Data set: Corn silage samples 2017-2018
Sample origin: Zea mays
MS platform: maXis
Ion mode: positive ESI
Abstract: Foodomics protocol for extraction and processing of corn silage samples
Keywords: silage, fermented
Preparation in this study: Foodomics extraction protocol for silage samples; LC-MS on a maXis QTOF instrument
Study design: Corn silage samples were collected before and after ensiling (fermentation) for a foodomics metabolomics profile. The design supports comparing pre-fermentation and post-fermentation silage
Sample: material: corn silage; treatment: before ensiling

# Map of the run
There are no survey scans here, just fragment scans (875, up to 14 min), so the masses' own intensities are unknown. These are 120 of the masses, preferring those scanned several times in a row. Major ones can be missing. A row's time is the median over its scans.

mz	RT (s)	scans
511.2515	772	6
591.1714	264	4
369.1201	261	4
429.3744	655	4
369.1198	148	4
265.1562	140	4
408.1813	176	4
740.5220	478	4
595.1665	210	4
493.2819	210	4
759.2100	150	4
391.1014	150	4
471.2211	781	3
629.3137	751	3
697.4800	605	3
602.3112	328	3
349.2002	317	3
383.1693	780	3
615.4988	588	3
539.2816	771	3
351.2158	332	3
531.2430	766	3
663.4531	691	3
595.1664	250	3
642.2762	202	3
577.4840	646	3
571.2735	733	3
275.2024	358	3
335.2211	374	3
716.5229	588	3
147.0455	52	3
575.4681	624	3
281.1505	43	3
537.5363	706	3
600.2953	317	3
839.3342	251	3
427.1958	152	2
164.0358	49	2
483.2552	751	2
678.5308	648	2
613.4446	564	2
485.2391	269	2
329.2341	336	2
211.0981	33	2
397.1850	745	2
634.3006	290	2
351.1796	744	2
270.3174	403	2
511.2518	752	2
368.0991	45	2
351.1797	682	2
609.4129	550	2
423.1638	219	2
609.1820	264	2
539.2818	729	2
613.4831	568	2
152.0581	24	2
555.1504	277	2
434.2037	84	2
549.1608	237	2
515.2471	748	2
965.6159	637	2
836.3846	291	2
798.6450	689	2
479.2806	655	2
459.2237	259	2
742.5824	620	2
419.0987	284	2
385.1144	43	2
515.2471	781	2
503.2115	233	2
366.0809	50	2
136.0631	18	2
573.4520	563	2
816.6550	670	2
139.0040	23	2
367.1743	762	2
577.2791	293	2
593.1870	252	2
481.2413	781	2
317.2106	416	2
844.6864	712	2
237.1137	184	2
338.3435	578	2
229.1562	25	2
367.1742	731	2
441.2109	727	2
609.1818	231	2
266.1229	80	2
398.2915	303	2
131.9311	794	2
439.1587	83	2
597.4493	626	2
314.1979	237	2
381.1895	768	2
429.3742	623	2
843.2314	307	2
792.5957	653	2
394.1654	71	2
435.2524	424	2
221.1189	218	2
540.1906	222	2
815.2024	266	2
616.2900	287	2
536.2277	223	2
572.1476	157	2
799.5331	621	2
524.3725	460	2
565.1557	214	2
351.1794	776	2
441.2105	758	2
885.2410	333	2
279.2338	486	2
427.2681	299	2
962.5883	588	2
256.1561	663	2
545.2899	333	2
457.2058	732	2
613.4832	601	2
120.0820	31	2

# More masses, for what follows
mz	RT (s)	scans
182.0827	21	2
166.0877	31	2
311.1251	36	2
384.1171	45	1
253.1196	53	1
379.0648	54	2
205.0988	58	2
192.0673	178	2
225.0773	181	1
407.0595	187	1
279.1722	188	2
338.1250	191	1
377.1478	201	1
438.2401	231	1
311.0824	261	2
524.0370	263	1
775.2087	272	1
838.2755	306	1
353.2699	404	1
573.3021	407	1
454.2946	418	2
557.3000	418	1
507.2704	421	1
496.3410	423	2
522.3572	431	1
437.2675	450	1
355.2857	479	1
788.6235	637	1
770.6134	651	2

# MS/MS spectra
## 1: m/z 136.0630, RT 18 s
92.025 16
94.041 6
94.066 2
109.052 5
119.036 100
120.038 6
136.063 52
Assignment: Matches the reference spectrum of Adenine. Formula C5H5N5, ion [M+H]+, structure Nc1ncnc2[nH]cnc12.
Assigned peaks: m/z 136.063 C5H6N5+ (precursor); m/z 119.036 C5H3N4+; m/z 109.052 C4H5N4+; m/z 94.041 C4H4N3+; m/z 92.025 C4H2N3+

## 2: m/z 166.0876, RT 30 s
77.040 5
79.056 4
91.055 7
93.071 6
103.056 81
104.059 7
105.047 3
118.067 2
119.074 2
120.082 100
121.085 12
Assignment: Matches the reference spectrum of Phenylalanine. Formula C9H11NO2, ion [M+H]+, structure NC(Cc1ccccc1)C(=O)O.
Assigned peaks: m/z 120.082 C8H10N+ phenylalanine immonium; m/z 118.067 C8H8N+; m/z 103.056 C8H7+; m/z 93.071 C7H9+ (piece *Cc1ccccc1); m/z 91.055 C7H7+ benzyl/tropylium; m/z 79.056 C6H7+ (piece *c1ccccc1)

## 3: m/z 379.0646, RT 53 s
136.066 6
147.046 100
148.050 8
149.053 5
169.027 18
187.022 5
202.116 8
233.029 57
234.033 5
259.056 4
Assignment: [M+Na]+ of C15H16O10; best candidate, uncertain: Coumaroyl + C6H9O8, O=C(C=Cc1ccc(O)cc1)OC(C(=O)O)C(O)C(O)C(O)C(=O)O.
Ranked candidates for C15H16O10 [M+Na]+: Coumaroyl + C6H9O8, O=C(C=Cc1ccc(O)cc1)OC(C(=O)O)C(O)C(O)C(O)C(=O)O, p=0.65; none of these, p=0.35
Assigned peaks: m/z 233.029 C6H10NaO8+; m/z 169.027 C9H6NaO2+; m/z 147.046 C9H7O2+

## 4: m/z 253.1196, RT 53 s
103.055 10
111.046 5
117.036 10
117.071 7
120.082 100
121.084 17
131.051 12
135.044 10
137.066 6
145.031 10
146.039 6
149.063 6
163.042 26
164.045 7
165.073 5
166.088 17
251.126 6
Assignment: Likely Ser-phe, NC(CO)C(=O)NC(Cc1ccccc1)C(=O)O or a close isomer (C12H16N2O4, [M+H]+).
Ranked candidates for C12H16N2O4 [M+H]+: Ser-phe, NC(CO)C(=O)NC(Cc1ccccc1)C(=O)O, p=0.44; none of these, p=0.56
Assigned peaks: m/z 166.088 C9H12NO2+; m/z 163.042 C9H7O3+; m/z 145.031 C9H5O2+; m/z 135.044 C8H7O2+; m/z 131.051 C9H7O+; m/z 120.082 C8H10N+; m/z 117.071 C9H9+; m/z 117.036 C8H5O+; m/z 111.046 C6H7O2+; m/z 103.055 C8H7+

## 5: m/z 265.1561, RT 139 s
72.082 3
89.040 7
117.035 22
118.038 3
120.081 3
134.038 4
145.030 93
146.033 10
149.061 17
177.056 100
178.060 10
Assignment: Feruloylputrescine, C14H20N2O3, [M+H]+, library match (level 2). SMILES COc1cc(C=CC(=O)NCCCCN)ccc1O.
Assigned peaks: m/z 177.056 C10H9O3+ feruloyl acylium; m/z 149.061 C9H9O2+ (piece *C=Cc1ccc(O)c(OC)c1); m/z 145.030 C9H5O2+; m/z 117.035 C8H5O+; m/z 89.040 C7H5+; m/z 72.082 C4H10N+ (piece *CCCCN)

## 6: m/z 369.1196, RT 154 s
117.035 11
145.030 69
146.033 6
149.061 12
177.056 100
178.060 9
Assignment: [M+H]+ of C17H20O9; best candidate, uncertain: 3-O-Feruloylquinic acid, COc1cc(C=CC(=O)OC2CC(O)(C(=O)O)CC(O)C2O)ccc1O. Likely class: Organooxygen compounds.
Ranked candidates for C17H20O9 [M+H]+: 3-O-Feruloylquinic acid, COc1cc(C=CC(=O)OC2CC(O)(C(=O)O)CC(O)C2O)ccc1O, p=0.60; COc1ccc(C=CC(=O)OC2CC(O)(C(=O)O)CC(O)C2O)cc1O, p=0.08; 4-Feruloylquinic acid, COc1cc(C=CC(=O)OC2C(O)CC(O)(C(=O)O)CC2O)ccc1O, p=0.04; none of these, p=0.28
Assigned peaks: m/z 177.056 C10H9O3+; m/z 149.061 C9H9O2+; m/z 145.030 C9H5O2+; m/z 117.035 C8H5O+

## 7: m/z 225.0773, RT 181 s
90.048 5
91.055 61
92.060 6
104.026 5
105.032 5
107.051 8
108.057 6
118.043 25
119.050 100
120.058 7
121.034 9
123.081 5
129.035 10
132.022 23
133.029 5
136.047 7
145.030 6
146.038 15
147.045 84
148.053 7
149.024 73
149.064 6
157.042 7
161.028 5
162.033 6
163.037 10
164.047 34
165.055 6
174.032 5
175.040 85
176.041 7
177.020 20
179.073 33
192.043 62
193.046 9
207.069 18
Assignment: C11H12O5, [M+H]+: Sinapic acid or an isomer (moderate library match). C(=CC(=O)O)c1cc(OC)c(O)c(OC)c1.
Assigned peaks: m/z 207.069 C11H11O4+; m/z 179.073 C10H11O3+; m/z 177.020 C9H5O4+; m/z 175.040 C10H7O3+; m/z 149.024 C8H5O3+; m/z 147.045 C9H7O2+; m/z 145.030 C9H5O2+; m/z 129.035 C9H5O+; m/z 119.050 C8H7O+; m/z 107.051 C7H7O+; m/z 91.055 C7H7+

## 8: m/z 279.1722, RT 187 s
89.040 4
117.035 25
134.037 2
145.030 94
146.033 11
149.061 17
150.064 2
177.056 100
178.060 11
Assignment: [M+H]+ of C15H22N2O3, probably Feruloylcadaverine, COc1cc(C=CC(=O)NCCCCCN)ccc1O.
Ranked candidates for C15H22N2O3 [M+H]+: Feruloylcadaverine, COc1cc(C=CC(=O)NCCCCCN)ccc1O, p=0.72; none of these, p=0.28
Assigned peaks: m/z 177.056 C10H9O3+ feruloyl acylium; m/z 149.061 C9H9O2+ (piece *C=Cc1ccc(O)c(OC)c1); m/z 145.030 C9H5O2+; m/z 117.035 C8H5O+

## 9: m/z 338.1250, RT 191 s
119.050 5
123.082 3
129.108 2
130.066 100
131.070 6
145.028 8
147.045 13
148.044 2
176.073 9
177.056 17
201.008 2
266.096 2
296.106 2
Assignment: [M+H]+ of C16H19NO7; a weak lead is 1-DL-(Indole-3-acetyl)-myo-inositol, O=C(Cc1c[nH]c2ccccc12)OC1C(O)C(O)C(O)C(O)C1O or something close to it.
Ranked candidates for C16H19NO7 [M+H]+: 1-DL-(Indole-3-acetyl)-myo-inositol, O=C(Cc1c[nH]c2ccccc12)OC1C(O)C(O)C(O)C(O)C1O, p=0.17; Iaa-glucose, O=C(Cc1c[nH]c2ccccc12)OC1OC(CO)C(O)C(O)C1O, p=0.15; none of these, p=0.68
Assigned peaks: m/z 177.056 C10H9O3+; m/z 176.073 C10H10NO2+; m/z 147.045 C9H7O2+; m/z 130.066 C9H8N+; m/z 119.050 C8H7O+

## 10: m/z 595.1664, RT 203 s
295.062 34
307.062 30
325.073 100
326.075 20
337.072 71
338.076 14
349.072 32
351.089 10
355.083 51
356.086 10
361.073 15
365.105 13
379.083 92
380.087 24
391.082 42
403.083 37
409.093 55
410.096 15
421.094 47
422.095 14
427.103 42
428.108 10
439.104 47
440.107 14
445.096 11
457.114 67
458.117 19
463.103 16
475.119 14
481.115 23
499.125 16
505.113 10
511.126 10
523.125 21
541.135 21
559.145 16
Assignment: [M+H]+ of Vicenin 2 (C27H30O15); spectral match. OCC1OC(c2c(O)c(C3OC(CO)C(O)C(O)C3O)c(O)c3c(=O)cc(-c4ccc(O)cc4)oc23)C(O)C(O)C1O Ambiguous: 5,7-dihydroxy-3-(4-hydroxyphenyl)-6,8-bis[3,4,5-trihydroxy-6-(hydroxymethyl)oxan-2-yl]chromen-4-one (O=c1c(-c2ccc(O)cc2)coc2c(C3OC(CO)C(O)C(O)C3O)c(O)c(C3OC(CO)C(O)C(O)C3O)c(O)c12) fits too.
Assigned peaks: m/z 541.135 C27H25O12+; m/z 523.125 C27H23O11+; m/z 511.126 C26H23O11+; m/z 499.125 C25H23O11+; m/z 481.115 C25H21O10+; m/z 463.103 C25H19O9+; m/z 457.114 C23H21O10+; m/z 365.105 C21H17O6+; m/z 355.083 C19H15O7+; m/z 351.089 C20H15O6+; m/z 337.072 C19H13O6+; m/z 325.073 C18H13O6+; m/z 307.062 C18H11O5+; m/z 295.062 C17H11O5+

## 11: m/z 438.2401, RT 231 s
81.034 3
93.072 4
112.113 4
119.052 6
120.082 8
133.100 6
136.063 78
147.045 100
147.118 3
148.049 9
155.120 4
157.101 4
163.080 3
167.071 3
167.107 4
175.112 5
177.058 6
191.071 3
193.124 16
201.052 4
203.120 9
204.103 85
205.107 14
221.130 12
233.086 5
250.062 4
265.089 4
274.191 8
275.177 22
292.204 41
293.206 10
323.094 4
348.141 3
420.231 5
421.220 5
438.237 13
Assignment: [M+H]+ of C25H31N3O4; best candidate, uncertain: Dicoumaroyl Spermidine, O=C(C=Cc1ccc(O)cc1)NCCCCNCCCNC(=O)C=Cc1ccc(O)cc1.
Ranked candidates for C25H31N3O4 [M+H]+: Dicoumaroyl Spermidine, O=C(C=Cc1ccc(O)cc1)NCCCCNCCCNC(=O)C=Cc1ccc(O)cc1, p=0.69; O=C1CC(c2ccc(O)cc2)NCCCN(C(=O)C=Cc2ccc(O)cc2)CCCCN1, p=0.07; none of these, p=0.24
Assigned peaks: m/z 421.220 C25H29N2O4+; m/z 420.231 C25H30N3O3+; m/z 292.204 C16H26N3O2+; m/z 275.177 C16H23N2O2+; m/z 221.130 C12H17N2O2+; m/z 204.103 C12H14NO2+; m/z 203.120 C12H15N2O+; m/z 193.124 C12H17O2+; m/z 155.120 C8H15N2O+; m/z 147.045 C9H7O2+; m/z 136.063 C4H10NO4+; m/z 120.082 C8H10N+; m/z 112.113 C7H14N+

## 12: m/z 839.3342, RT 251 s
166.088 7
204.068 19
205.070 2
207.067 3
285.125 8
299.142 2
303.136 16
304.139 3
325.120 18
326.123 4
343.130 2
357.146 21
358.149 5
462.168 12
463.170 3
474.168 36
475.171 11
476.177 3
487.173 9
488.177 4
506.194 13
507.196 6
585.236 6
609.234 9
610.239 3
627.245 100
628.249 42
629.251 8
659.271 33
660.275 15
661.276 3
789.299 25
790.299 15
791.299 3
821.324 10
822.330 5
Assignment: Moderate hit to Ep-PxB-2, COC(=O)C1C(=O)c2c([nH]c(Cc3[nH]c(C=O)c(C)c3CCOC3OC(CO)C(O)C(O)C3O)c2C)C1c1[nH]c(C=C2NC(=O)C(C(O)CO)=C2C)c(C)c1CCC(=O)O; C41H50N4O15 as [M+H]+. The formula is firmer than the structure.
Assigned peaks: m/z 285.125 C16H17N2O3+; m/z 204.068 C11H10NO3+; m/z 166.088 C9H12NO2+

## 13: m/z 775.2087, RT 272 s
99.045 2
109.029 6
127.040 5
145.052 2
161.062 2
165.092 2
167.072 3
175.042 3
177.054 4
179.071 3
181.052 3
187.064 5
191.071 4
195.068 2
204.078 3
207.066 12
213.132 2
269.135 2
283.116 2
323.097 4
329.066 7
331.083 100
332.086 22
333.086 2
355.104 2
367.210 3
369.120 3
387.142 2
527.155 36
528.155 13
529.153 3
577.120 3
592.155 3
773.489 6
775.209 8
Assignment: Likely COc1cc(C(O)C(CO)Oc2c(OC)cc(-c3cc(=O)c4c(O)cc(OC5OC(COC(=O)CC(=O)O)C(O)C(O)C5O)cc4o3)cc2OC)ccc1O or a close isomer (C36H38O19, [M+H]+). A better scan would help confirm this.
Ranked candidates for C36H38O19 [M+H]+: COc1cc(C(O)C(CO)Oc2c(OC)cc(-c3cc(=O)c4c(O)cc(OC5OC(COC(=O)CC(=O)O)C(O)C(O)C5O)cc4o3)cc2OC)ccc1O, p=0.35; none of these, p=0.65
Assigned peaks: m/z 775.209 C36H39O19+ (precursor); m/z 331.083 C17H15O7+; m/z 207.066 C11H11O4+; m/z 191.071 C11H11O3+; m/z 127.040 C6H7O3+; m/z 109.029 C6H5O2+

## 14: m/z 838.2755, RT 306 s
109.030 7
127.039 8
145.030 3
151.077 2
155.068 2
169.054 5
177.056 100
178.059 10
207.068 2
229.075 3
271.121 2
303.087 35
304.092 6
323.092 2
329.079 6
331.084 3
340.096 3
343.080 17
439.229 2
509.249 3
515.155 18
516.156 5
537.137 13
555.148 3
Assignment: Smiglaside C (Not validated), COc1cc(C=CC(=O)OCC2OC(CO)(OC3OC(COC(C)=O)C(OC(C)=O)C(O)C3OC(C)=O)C(OC(=O)C=Cc3ccc(O)c(OC)c3)C2O)ccc1O or a close isomer (C38H44O20, [M+NH4]+).
Ranked candidates for C38H44O20 [M+NH4]+: Smiglaside C (Not validated), COc1cc(C=CC(=O)OCC2OC(CO)(OC3OC(COC(C)=O)C(OC(C)=O)C(O)C3OC(C)=O)C(OC(=O)C=Cc3ccc(O)c(OC)c3)C2O)ccc1O, p=0.33; COc1cc(C=CC(=O)OCC2OC(COC(C)=O)(OC3OC(COC(C)=O)C(O)C(O)C3O)C(OC(=O)C=Cc3ccc(O)c(OC)c3)C2OC(C)=O)ccc1O, p=0.03; none of these, p=0.64
Assigned peaks: m/z 537.137 C17H29O19+; m/z 303.087 C16H15O6+; m/z 177.056 C10H9O3+; m/z 127.039 C6H7O3+; m/z 109.030 C6H5O2+

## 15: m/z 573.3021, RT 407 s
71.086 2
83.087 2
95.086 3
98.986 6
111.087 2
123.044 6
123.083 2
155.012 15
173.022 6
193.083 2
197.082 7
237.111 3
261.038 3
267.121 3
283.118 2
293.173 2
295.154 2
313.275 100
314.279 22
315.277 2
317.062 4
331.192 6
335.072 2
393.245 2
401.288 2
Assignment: Likely the lipid LPI 16:0 (C25H49O12P, [M+H]+).
Assigned peaks: m/z 331.192 C13H32O7P+; m/z 313.275 C19H37O3+; m/z 197.082 C10H13O4+; m/z 173.022 C3H10O6P+; m/z 155.012 C3H8O5P+; m/z 98.986 H4O4P+

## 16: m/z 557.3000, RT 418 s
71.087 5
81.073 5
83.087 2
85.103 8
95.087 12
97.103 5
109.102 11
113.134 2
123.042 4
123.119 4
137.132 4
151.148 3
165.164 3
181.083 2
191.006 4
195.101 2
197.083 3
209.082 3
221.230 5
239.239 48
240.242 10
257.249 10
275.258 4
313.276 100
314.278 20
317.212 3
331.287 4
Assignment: Tentatively the lipid SQMG 16:0 (C25H48O11S, [M+H]+).
Assigned peaks: m/z 313.276 C19H37O3+; m/z 257.249 C16H33O2+; m/z 239.239 C16H31O+; m/z 221.230 C16H29+; m/z 123.119 C9H15+; m/z 109.102 C8H13+; m/z 97.103 C7H13+; m/z 95.087 C7H11+; m/z 85.103 C6H13+; m/z 71.087 C5H11+

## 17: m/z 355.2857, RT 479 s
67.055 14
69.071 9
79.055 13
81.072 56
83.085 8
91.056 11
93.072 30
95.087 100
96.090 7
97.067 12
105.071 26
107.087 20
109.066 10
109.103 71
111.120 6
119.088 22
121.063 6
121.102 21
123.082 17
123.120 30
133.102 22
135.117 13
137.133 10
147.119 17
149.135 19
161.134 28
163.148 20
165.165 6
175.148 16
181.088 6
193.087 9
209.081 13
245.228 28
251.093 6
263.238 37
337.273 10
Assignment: [M+H]+ of C21H38O4. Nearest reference: MG 18:2; the fit is partial.
Assigned peaks: m/z 263.238 C18H31O+; m/z 245.228 C18H29+; m/z 175.148 C13H19+; m/z 165.165 C12H21+; m/z 163.148 C12H19+; m/z 161.134 C12H17+; m/z 149.135 C11H17+; m/z 147.119 C11H15+; m/z 137.133 C10H17+; m/z 135.117 C10H15+; m/z 133.102 C10H13+; m/z 121.102 C9H13+; m/z 119.088 C9H11+; m/z 109.103 C8H13+; m/z 107.087 C8H11+; m/z 105.071 C8H9+; m/z 95.087 C7H11+; m/z 93.072 C7H9+; m/z 91.056 C7H7+; m/z 83.085 C6H11+; m/z 81.072 C6H9+; m/z 79.055 C6H7+

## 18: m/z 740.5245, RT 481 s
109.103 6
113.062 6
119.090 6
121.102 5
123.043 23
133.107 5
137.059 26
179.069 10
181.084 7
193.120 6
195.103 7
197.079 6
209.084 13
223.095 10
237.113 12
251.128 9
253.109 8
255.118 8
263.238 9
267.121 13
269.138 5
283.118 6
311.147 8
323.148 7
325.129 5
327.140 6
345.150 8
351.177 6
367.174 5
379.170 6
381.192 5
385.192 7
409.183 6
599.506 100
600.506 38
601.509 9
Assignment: [M+H]+ of PE 36:4, C41H74NO8P (rule-based lipid annotation).
Assigned peaks: m/z 600.506 C38H66NO4+; m/z 599.506 C39H67O4+; m/z 379.170 C20H28O5P+; m/z 323.148 C24H19O+; m/z 267.121 C21H15+; m/z 263.238 C18H31O+; m/z 253.109 C13H17O5+; m/z 237.113 C13H17O4+; m/z 209.084 C11H13O4+; m/z 195.103 C11H15O3+; m/z 121.102 C9H13+; m/z 113.062 C6H9O2+; m/z 109.103 C8H13+

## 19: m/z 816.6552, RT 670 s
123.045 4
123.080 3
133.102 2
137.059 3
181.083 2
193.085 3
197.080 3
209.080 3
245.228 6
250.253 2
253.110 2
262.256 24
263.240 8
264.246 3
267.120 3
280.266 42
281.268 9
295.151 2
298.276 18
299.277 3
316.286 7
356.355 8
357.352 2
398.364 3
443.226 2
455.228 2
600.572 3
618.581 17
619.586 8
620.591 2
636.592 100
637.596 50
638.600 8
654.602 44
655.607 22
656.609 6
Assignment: Tentatively the lipid HexCer 40:1;O4 (C46H89NO10, [M+H]+).
Assigned peaks: m/z 655.607 C44H79O3+; m/z 356.355 C22H46NO2+; m/z 316.286 C18H38NO3+; m/z 298.276 C18H36NO2+; m/z 280.266 C18H34NO+; m/z 263.240 C18H31O+; m/z 262.256 C18H32N+; m/z 245.228 C18H29+; m/z 123.045 C7H7O2+

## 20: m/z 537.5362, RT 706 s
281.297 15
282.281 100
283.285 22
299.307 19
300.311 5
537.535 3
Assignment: [M+H]+ of C34H68N2O2; a weak lead is N-[2-(hexadecanoylamino)ethyl]hexadecanamide, CCCCCCCCCCCCCCCC(=O)NCCNC(=O)CCCCCCCCCCCCCCC or something close to it. Likely class: Fatty Acyls.
Assigned peaks: m/z 537.535 C34H69N2O2+ (precursor); m/z 299.307 C18H39N2O+; m/z 282.281 C18H36NO+; m/z 281.297 C18H37N2+

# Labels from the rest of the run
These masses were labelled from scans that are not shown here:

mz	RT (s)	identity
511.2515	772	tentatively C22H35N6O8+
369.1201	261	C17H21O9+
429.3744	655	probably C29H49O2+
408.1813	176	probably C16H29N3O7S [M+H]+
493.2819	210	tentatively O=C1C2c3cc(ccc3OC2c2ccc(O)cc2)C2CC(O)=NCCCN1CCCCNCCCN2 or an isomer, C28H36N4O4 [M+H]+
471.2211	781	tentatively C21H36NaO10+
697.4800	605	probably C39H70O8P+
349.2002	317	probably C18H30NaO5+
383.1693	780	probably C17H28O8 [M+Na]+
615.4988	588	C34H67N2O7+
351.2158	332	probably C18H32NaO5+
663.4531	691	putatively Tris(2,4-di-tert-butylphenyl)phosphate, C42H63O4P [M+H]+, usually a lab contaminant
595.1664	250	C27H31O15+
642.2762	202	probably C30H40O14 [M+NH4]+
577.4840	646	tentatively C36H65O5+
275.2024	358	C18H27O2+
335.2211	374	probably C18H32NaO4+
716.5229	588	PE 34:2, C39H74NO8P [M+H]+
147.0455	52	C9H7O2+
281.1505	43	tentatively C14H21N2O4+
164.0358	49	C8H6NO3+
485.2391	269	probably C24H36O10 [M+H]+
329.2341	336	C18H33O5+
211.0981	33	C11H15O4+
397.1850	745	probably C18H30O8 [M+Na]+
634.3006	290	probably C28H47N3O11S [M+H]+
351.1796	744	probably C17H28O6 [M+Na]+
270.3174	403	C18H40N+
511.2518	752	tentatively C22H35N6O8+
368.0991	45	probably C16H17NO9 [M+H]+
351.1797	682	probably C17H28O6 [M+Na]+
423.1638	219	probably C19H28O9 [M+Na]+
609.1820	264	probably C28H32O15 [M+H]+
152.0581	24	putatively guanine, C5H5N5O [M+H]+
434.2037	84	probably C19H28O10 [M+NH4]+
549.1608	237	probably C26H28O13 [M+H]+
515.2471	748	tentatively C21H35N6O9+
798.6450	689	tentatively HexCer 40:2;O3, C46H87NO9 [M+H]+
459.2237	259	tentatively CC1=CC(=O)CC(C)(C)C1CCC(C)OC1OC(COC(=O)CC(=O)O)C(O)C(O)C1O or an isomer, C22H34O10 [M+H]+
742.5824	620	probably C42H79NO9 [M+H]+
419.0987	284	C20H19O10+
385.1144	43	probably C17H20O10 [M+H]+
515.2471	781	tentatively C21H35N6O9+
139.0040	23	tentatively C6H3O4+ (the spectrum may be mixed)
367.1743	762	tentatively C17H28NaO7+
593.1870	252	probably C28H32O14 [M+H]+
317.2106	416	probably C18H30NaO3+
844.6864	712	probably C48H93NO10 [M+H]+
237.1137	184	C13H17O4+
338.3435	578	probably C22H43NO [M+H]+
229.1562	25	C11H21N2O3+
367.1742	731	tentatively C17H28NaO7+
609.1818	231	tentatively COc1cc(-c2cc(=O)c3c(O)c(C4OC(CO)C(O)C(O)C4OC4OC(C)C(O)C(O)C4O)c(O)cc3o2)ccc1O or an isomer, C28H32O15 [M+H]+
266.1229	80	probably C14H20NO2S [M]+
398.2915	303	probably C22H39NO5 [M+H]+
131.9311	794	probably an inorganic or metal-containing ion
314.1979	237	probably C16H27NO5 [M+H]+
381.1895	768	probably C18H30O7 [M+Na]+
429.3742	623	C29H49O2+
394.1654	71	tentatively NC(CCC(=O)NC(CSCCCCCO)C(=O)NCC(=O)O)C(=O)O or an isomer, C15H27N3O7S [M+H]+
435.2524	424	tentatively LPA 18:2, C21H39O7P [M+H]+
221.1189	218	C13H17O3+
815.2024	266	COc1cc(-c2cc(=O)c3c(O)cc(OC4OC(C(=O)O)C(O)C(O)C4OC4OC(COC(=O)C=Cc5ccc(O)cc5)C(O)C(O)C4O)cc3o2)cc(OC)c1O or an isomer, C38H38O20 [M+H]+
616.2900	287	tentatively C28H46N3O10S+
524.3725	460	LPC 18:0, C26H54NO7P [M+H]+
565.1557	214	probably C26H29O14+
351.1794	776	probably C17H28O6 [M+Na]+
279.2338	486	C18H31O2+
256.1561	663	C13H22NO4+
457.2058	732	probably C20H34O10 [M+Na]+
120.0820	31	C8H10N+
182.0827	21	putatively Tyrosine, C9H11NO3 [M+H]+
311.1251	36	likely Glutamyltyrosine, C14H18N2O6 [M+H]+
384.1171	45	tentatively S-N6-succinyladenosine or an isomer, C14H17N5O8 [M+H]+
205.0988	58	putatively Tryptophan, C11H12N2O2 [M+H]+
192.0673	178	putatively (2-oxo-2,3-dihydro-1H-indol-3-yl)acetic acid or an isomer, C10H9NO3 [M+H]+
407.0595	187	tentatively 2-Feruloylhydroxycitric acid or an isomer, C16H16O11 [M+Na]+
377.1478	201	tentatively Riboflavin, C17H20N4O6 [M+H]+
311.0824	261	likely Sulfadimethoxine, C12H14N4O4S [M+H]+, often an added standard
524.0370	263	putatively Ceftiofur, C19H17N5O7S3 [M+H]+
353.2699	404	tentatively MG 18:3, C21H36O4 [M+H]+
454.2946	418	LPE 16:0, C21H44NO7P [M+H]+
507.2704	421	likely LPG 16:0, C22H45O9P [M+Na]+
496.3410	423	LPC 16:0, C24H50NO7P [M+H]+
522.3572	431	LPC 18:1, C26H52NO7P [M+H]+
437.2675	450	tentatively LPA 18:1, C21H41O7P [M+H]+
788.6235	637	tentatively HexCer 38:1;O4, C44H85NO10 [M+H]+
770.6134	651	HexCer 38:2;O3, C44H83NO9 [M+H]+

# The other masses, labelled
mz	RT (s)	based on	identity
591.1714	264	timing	probably [M+H-H2O]+ of the molecule that gives 609.1820 (C28H32O15)
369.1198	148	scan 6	tentatively 3-O-Feruloylquinic acid, C17H20O9 [M+H]+
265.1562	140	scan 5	putatively Feruloylputrescine, C14H20N2O3 [M+H]+
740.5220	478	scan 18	PE 36:4, C41H74NO8P [M+H]+
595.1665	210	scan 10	putatively Vicenin 2 or an isomer, C27H30O15 [M+H]+
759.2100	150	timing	probably [2M+Na]+ of the molecule that gives 369.1198 (tentatively 3-O-Feruloylquinic acid)
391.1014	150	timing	probably [M+Na]+ of the molecule that gives 369.1198 (tentatively 3-O-Feruloylquinic acid)
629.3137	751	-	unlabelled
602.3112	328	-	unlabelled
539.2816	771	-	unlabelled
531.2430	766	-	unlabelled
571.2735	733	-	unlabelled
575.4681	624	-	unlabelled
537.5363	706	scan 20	tentatively N-[2-(hexadecanoylamino)ethyl]hexadecanamide or an isomer, C34H68N2O2 [M+H]+, usually a lab contaminant
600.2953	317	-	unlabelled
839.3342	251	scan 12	tentatively Ep-PxB-2 or an isomer, C41H50N4O15 [M+H]+
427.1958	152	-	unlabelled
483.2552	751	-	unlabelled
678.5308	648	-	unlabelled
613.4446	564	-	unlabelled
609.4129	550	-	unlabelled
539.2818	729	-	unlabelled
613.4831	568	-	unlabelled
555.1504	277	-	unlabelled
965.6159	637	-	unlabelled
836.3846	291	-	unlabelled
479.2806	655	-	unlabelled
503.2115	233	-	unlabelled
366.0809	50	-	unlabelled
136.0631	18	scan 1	putatively Adenine, C5H5N5 [M+H]+
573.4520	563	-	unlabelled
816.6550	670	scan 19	tentatively HexCer 40:1;O4, C46H89NO10 [M+H]+
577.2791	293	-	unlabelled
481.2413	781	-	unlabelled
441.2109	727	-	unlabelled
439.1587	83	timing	probably [M+Na]+ of the molecule that gives 434.2037 (C19H28O10)
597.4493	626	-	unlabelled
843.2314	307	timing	probably [M+Na]+ of the molecule that gives 838.2755 (Smiglaside C (Not validated) or an isomer)
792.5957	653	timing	probably [M+Na]+ of the molecule that gives 770.6134 (HexCer 38:2;O3)
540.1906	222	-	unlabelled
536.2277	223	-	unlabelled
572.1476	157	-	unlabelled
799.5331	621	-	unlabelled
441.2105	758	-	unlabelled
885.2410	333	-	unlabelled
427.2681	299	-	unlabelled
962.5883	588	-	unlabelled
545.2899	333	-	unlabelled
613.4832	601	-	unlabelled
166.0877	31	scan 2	putatively Phenylalanine, C9H11NO2 [M+H]+
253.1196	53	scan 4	likely Ser-phe or an isomer, C12H16N2O4 [M+H]+
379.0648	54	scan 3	tentatively Coumaroyl + C6H9O8, C15H16O10 [M+Na]+
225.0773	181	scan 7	tentatively Sinapic acid or an isomer, C11H12O5 [M+H]+
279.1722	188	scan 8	likely Feruloylcadaverine, C15H22N2O3 [M+H]+
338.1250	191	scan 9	tentatively 1-DL-(Indole-3-acetyl)-myo-inositol or an isomer, C16H19NO7 [M+H]+
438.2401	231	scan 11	tentatively Dicoumaroyl Spermidine, C25H31N3O4 [M+H]+
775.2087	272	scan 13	likely COc1cc(C(O)C(CO)Oc2c(OC)cc(-c3cc(=O)c4c(O)cc(OC5OC(COC(=O)CC(=O)O)C(O)C(O)C5O)cc4o3)cc2OC)ccc1O or an isomer, C36H38O19 [M+H]+
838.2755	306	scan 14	Smiglaside C (Not validated) or an isomer, C38H44O20 [M+NH4]+
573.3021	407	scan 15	likely LPI 16:0, C25H49O12P [M+H]+
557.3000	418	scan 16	tentatively SQMG 16:0, C25H48O11S [M+H]+
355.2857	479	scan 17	tentatively MG 18:2 or an isomer, C21H38O4 [M+H]+

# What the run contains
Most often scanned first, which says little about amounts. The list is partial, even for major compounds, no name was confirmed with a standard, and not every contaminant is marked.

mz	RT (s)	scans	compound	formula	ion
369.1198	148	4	tentatively 3-O-Feruloylquinic acid	C17H20O9	[M+H]+
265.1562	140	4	putatively Feruloylputrescine	C14H20N2O3	[M+H]+
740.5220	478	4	PE 36:4	C41H74NO8P	[M+H]+
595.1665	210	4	putatively Vicenin 2 or an isomer	C27H30O15	[M+H]+
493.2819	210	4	tentatively O=C1C2c3cc(ccc3OC2c2ccc(O)cc2)C2CC(O)=NCCCN1CCCCNCCCN2 or an isomer	C28H36N4O4	[M+H]+
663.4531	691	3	putatively Tris(2,4-di-tert-butylphenyl)phosphate, usually a lab contaminant	C42H63O4P	[M+H]+
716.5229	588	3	PE 34:2	C39H74NO8P	[M+H]+
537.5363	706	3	tentatively N-[2-(hexadecanoylamino)ethyl]hexadecanamide or an isomer, usually a lab contaminant	C34H68N2O2	[M+H]+
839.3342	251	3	tentatively Ep-PxB-2 or an isomer	C41H50N4O15	[M+H]+
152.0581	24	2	putatively guanine	C5H5N5O	[M+H]+
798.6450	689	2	tentatively HexCer 40:2;O3	C46H87NO9	[M+H]+
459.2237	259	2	tentatively CC1=CC(=O)CC(C)(C)C1CCC(C)OC1OC(COC(=O)CC(=O)O)C(O)C(O)C1O or an isomer	C22H34O10	[M+H]+
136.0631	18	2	putatively Adenine	C5H5N5	[M+H]+
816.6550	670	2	tentatively HexCer 40:1;O4	C46H89NO10	[M+H]+
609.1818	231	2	tentatively COc1cc(-c2cc(=O)c3c(O)c(C4OC(CO)C(O)C(O)C4OC4OC(C)C(O)C(O)C4O)c(O)cc3o2)ccc1O or an isomer	C28H32O15	[M+H]+
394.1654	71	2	tentatively NC(CCC(=O)NC(CSCCCCCO)C(=O)NCC(=O)O)C(=O)O or an isomer	C15H27N3O7S	[M+H]+
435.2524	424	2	tentatively LPA 18:2	C21H39O7P	[M+H]+
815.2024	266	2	COc1cc(-c2cc(=O)c3c(O)cc(OC4OC(C(=O)O)C(O)C(O)C4OC4OC(COC(=O)C=Cc5ccc(O)cc5)C(O)C(O)C4O)cc3o2)cc(OC)c1O or an isomer	C38H38O20	[M+H]+
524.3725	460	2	LPC 18:0	C26H54NO7P	[M+H]+
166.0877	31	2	putatively Phenylalanine	C9H11NO2	[M+H]+
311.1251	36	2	likely Glutamyltyrosine	C14H18N2O6	[M+H]+
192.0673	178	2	putatively (2-oxo-2,3-dihydro-1H-indol-3-yl)acetic acid or an isomer	C10H9NO3	[M+H]+
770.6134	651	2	HexCer 38:2;O3	C44H83NO9	[M+H]+
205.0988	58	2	putatively Tryptophan	C11H12N2O2	[M+H]+
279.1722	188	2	likely Feruloylcadaverine	C15H22N2O3	[M+H]+
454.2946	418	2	LPE 16:0	C21H44NO7P	[M+H]+
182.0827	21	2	putatively Tyrosine	C9H11NO3	[M+H]+
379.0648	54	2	tentatively Coumaroyl + C6H9O8	C15H16O10	[M+Na]+
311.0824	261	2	likely Sulfadimethoxine, often an added standard	C12H14N4O4S	[M+H]+
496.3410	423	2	LPC 16:0	C24H50NO7P	[M+H]+
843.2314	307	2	Smiglaside C (Not validated) or an isomer	C38H44O20	probably [M+Na]+
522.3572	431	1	LPC 18:1	C26H52NO7P	[M+H]+
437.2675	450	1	tentatively LPA 18:1	C21H41O7P	[M+H]+
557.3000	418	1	tentatively SQMG 16:0	C25H48O11S	[M+H]+
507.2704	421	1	likely LPG 16:0	C22H45O9P	[M+Na]+
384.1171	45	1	tentatively S-N6-succinyladenosine or an isomer	C14H17N5O8	[M+H]+
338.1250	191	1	tentatively 1-DL-(Indole-3-acetyl)-myo-inositol or an isomer	C16H19NO7	[M+H]+
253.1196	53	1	likely Ser-phe or an isomer	C12H16N2O4	[M+H]+
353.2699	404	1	tentatively MG 18:3	C21H36O4	[M+H]+
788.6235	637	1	tentatively HexCer 38:1;O4	C44H85NO10	[M+H]+
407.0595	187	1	tentatively 2-Feruloylhydroxycitric acid or an isomer	C16H16O11	[M+Na]+
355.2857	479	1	tentatively MG 18:2 or an isomer	C21H38O4	[M+H]+
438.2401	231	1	tentatively Dicoumaroyl Spermidine	C25H31N3O4	[M+H]+
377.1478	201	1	tentatively Riboflavin	C17H20N4O6	[M+H]+
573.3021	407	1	likely LPI 16:0	C25H49O12P	[M+H]+
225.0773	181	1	tentatively Sinapic acid or an isomer	C11H12O5	[M+H]+
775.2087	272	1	likely COc1cc(C(O)C(CO)Oc2c(OC)cc(-c3cc(=O)c4c(O)cc(OC5OC(COC(=O)CC(=O)O)C(O)C(O)C5O)cc4o3)cc2OC)ccc1O or an isomer	C36H38O19	[M+H]+
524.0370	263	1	putatively Ceftiofur	C19H17N5O7S3	[M+H]+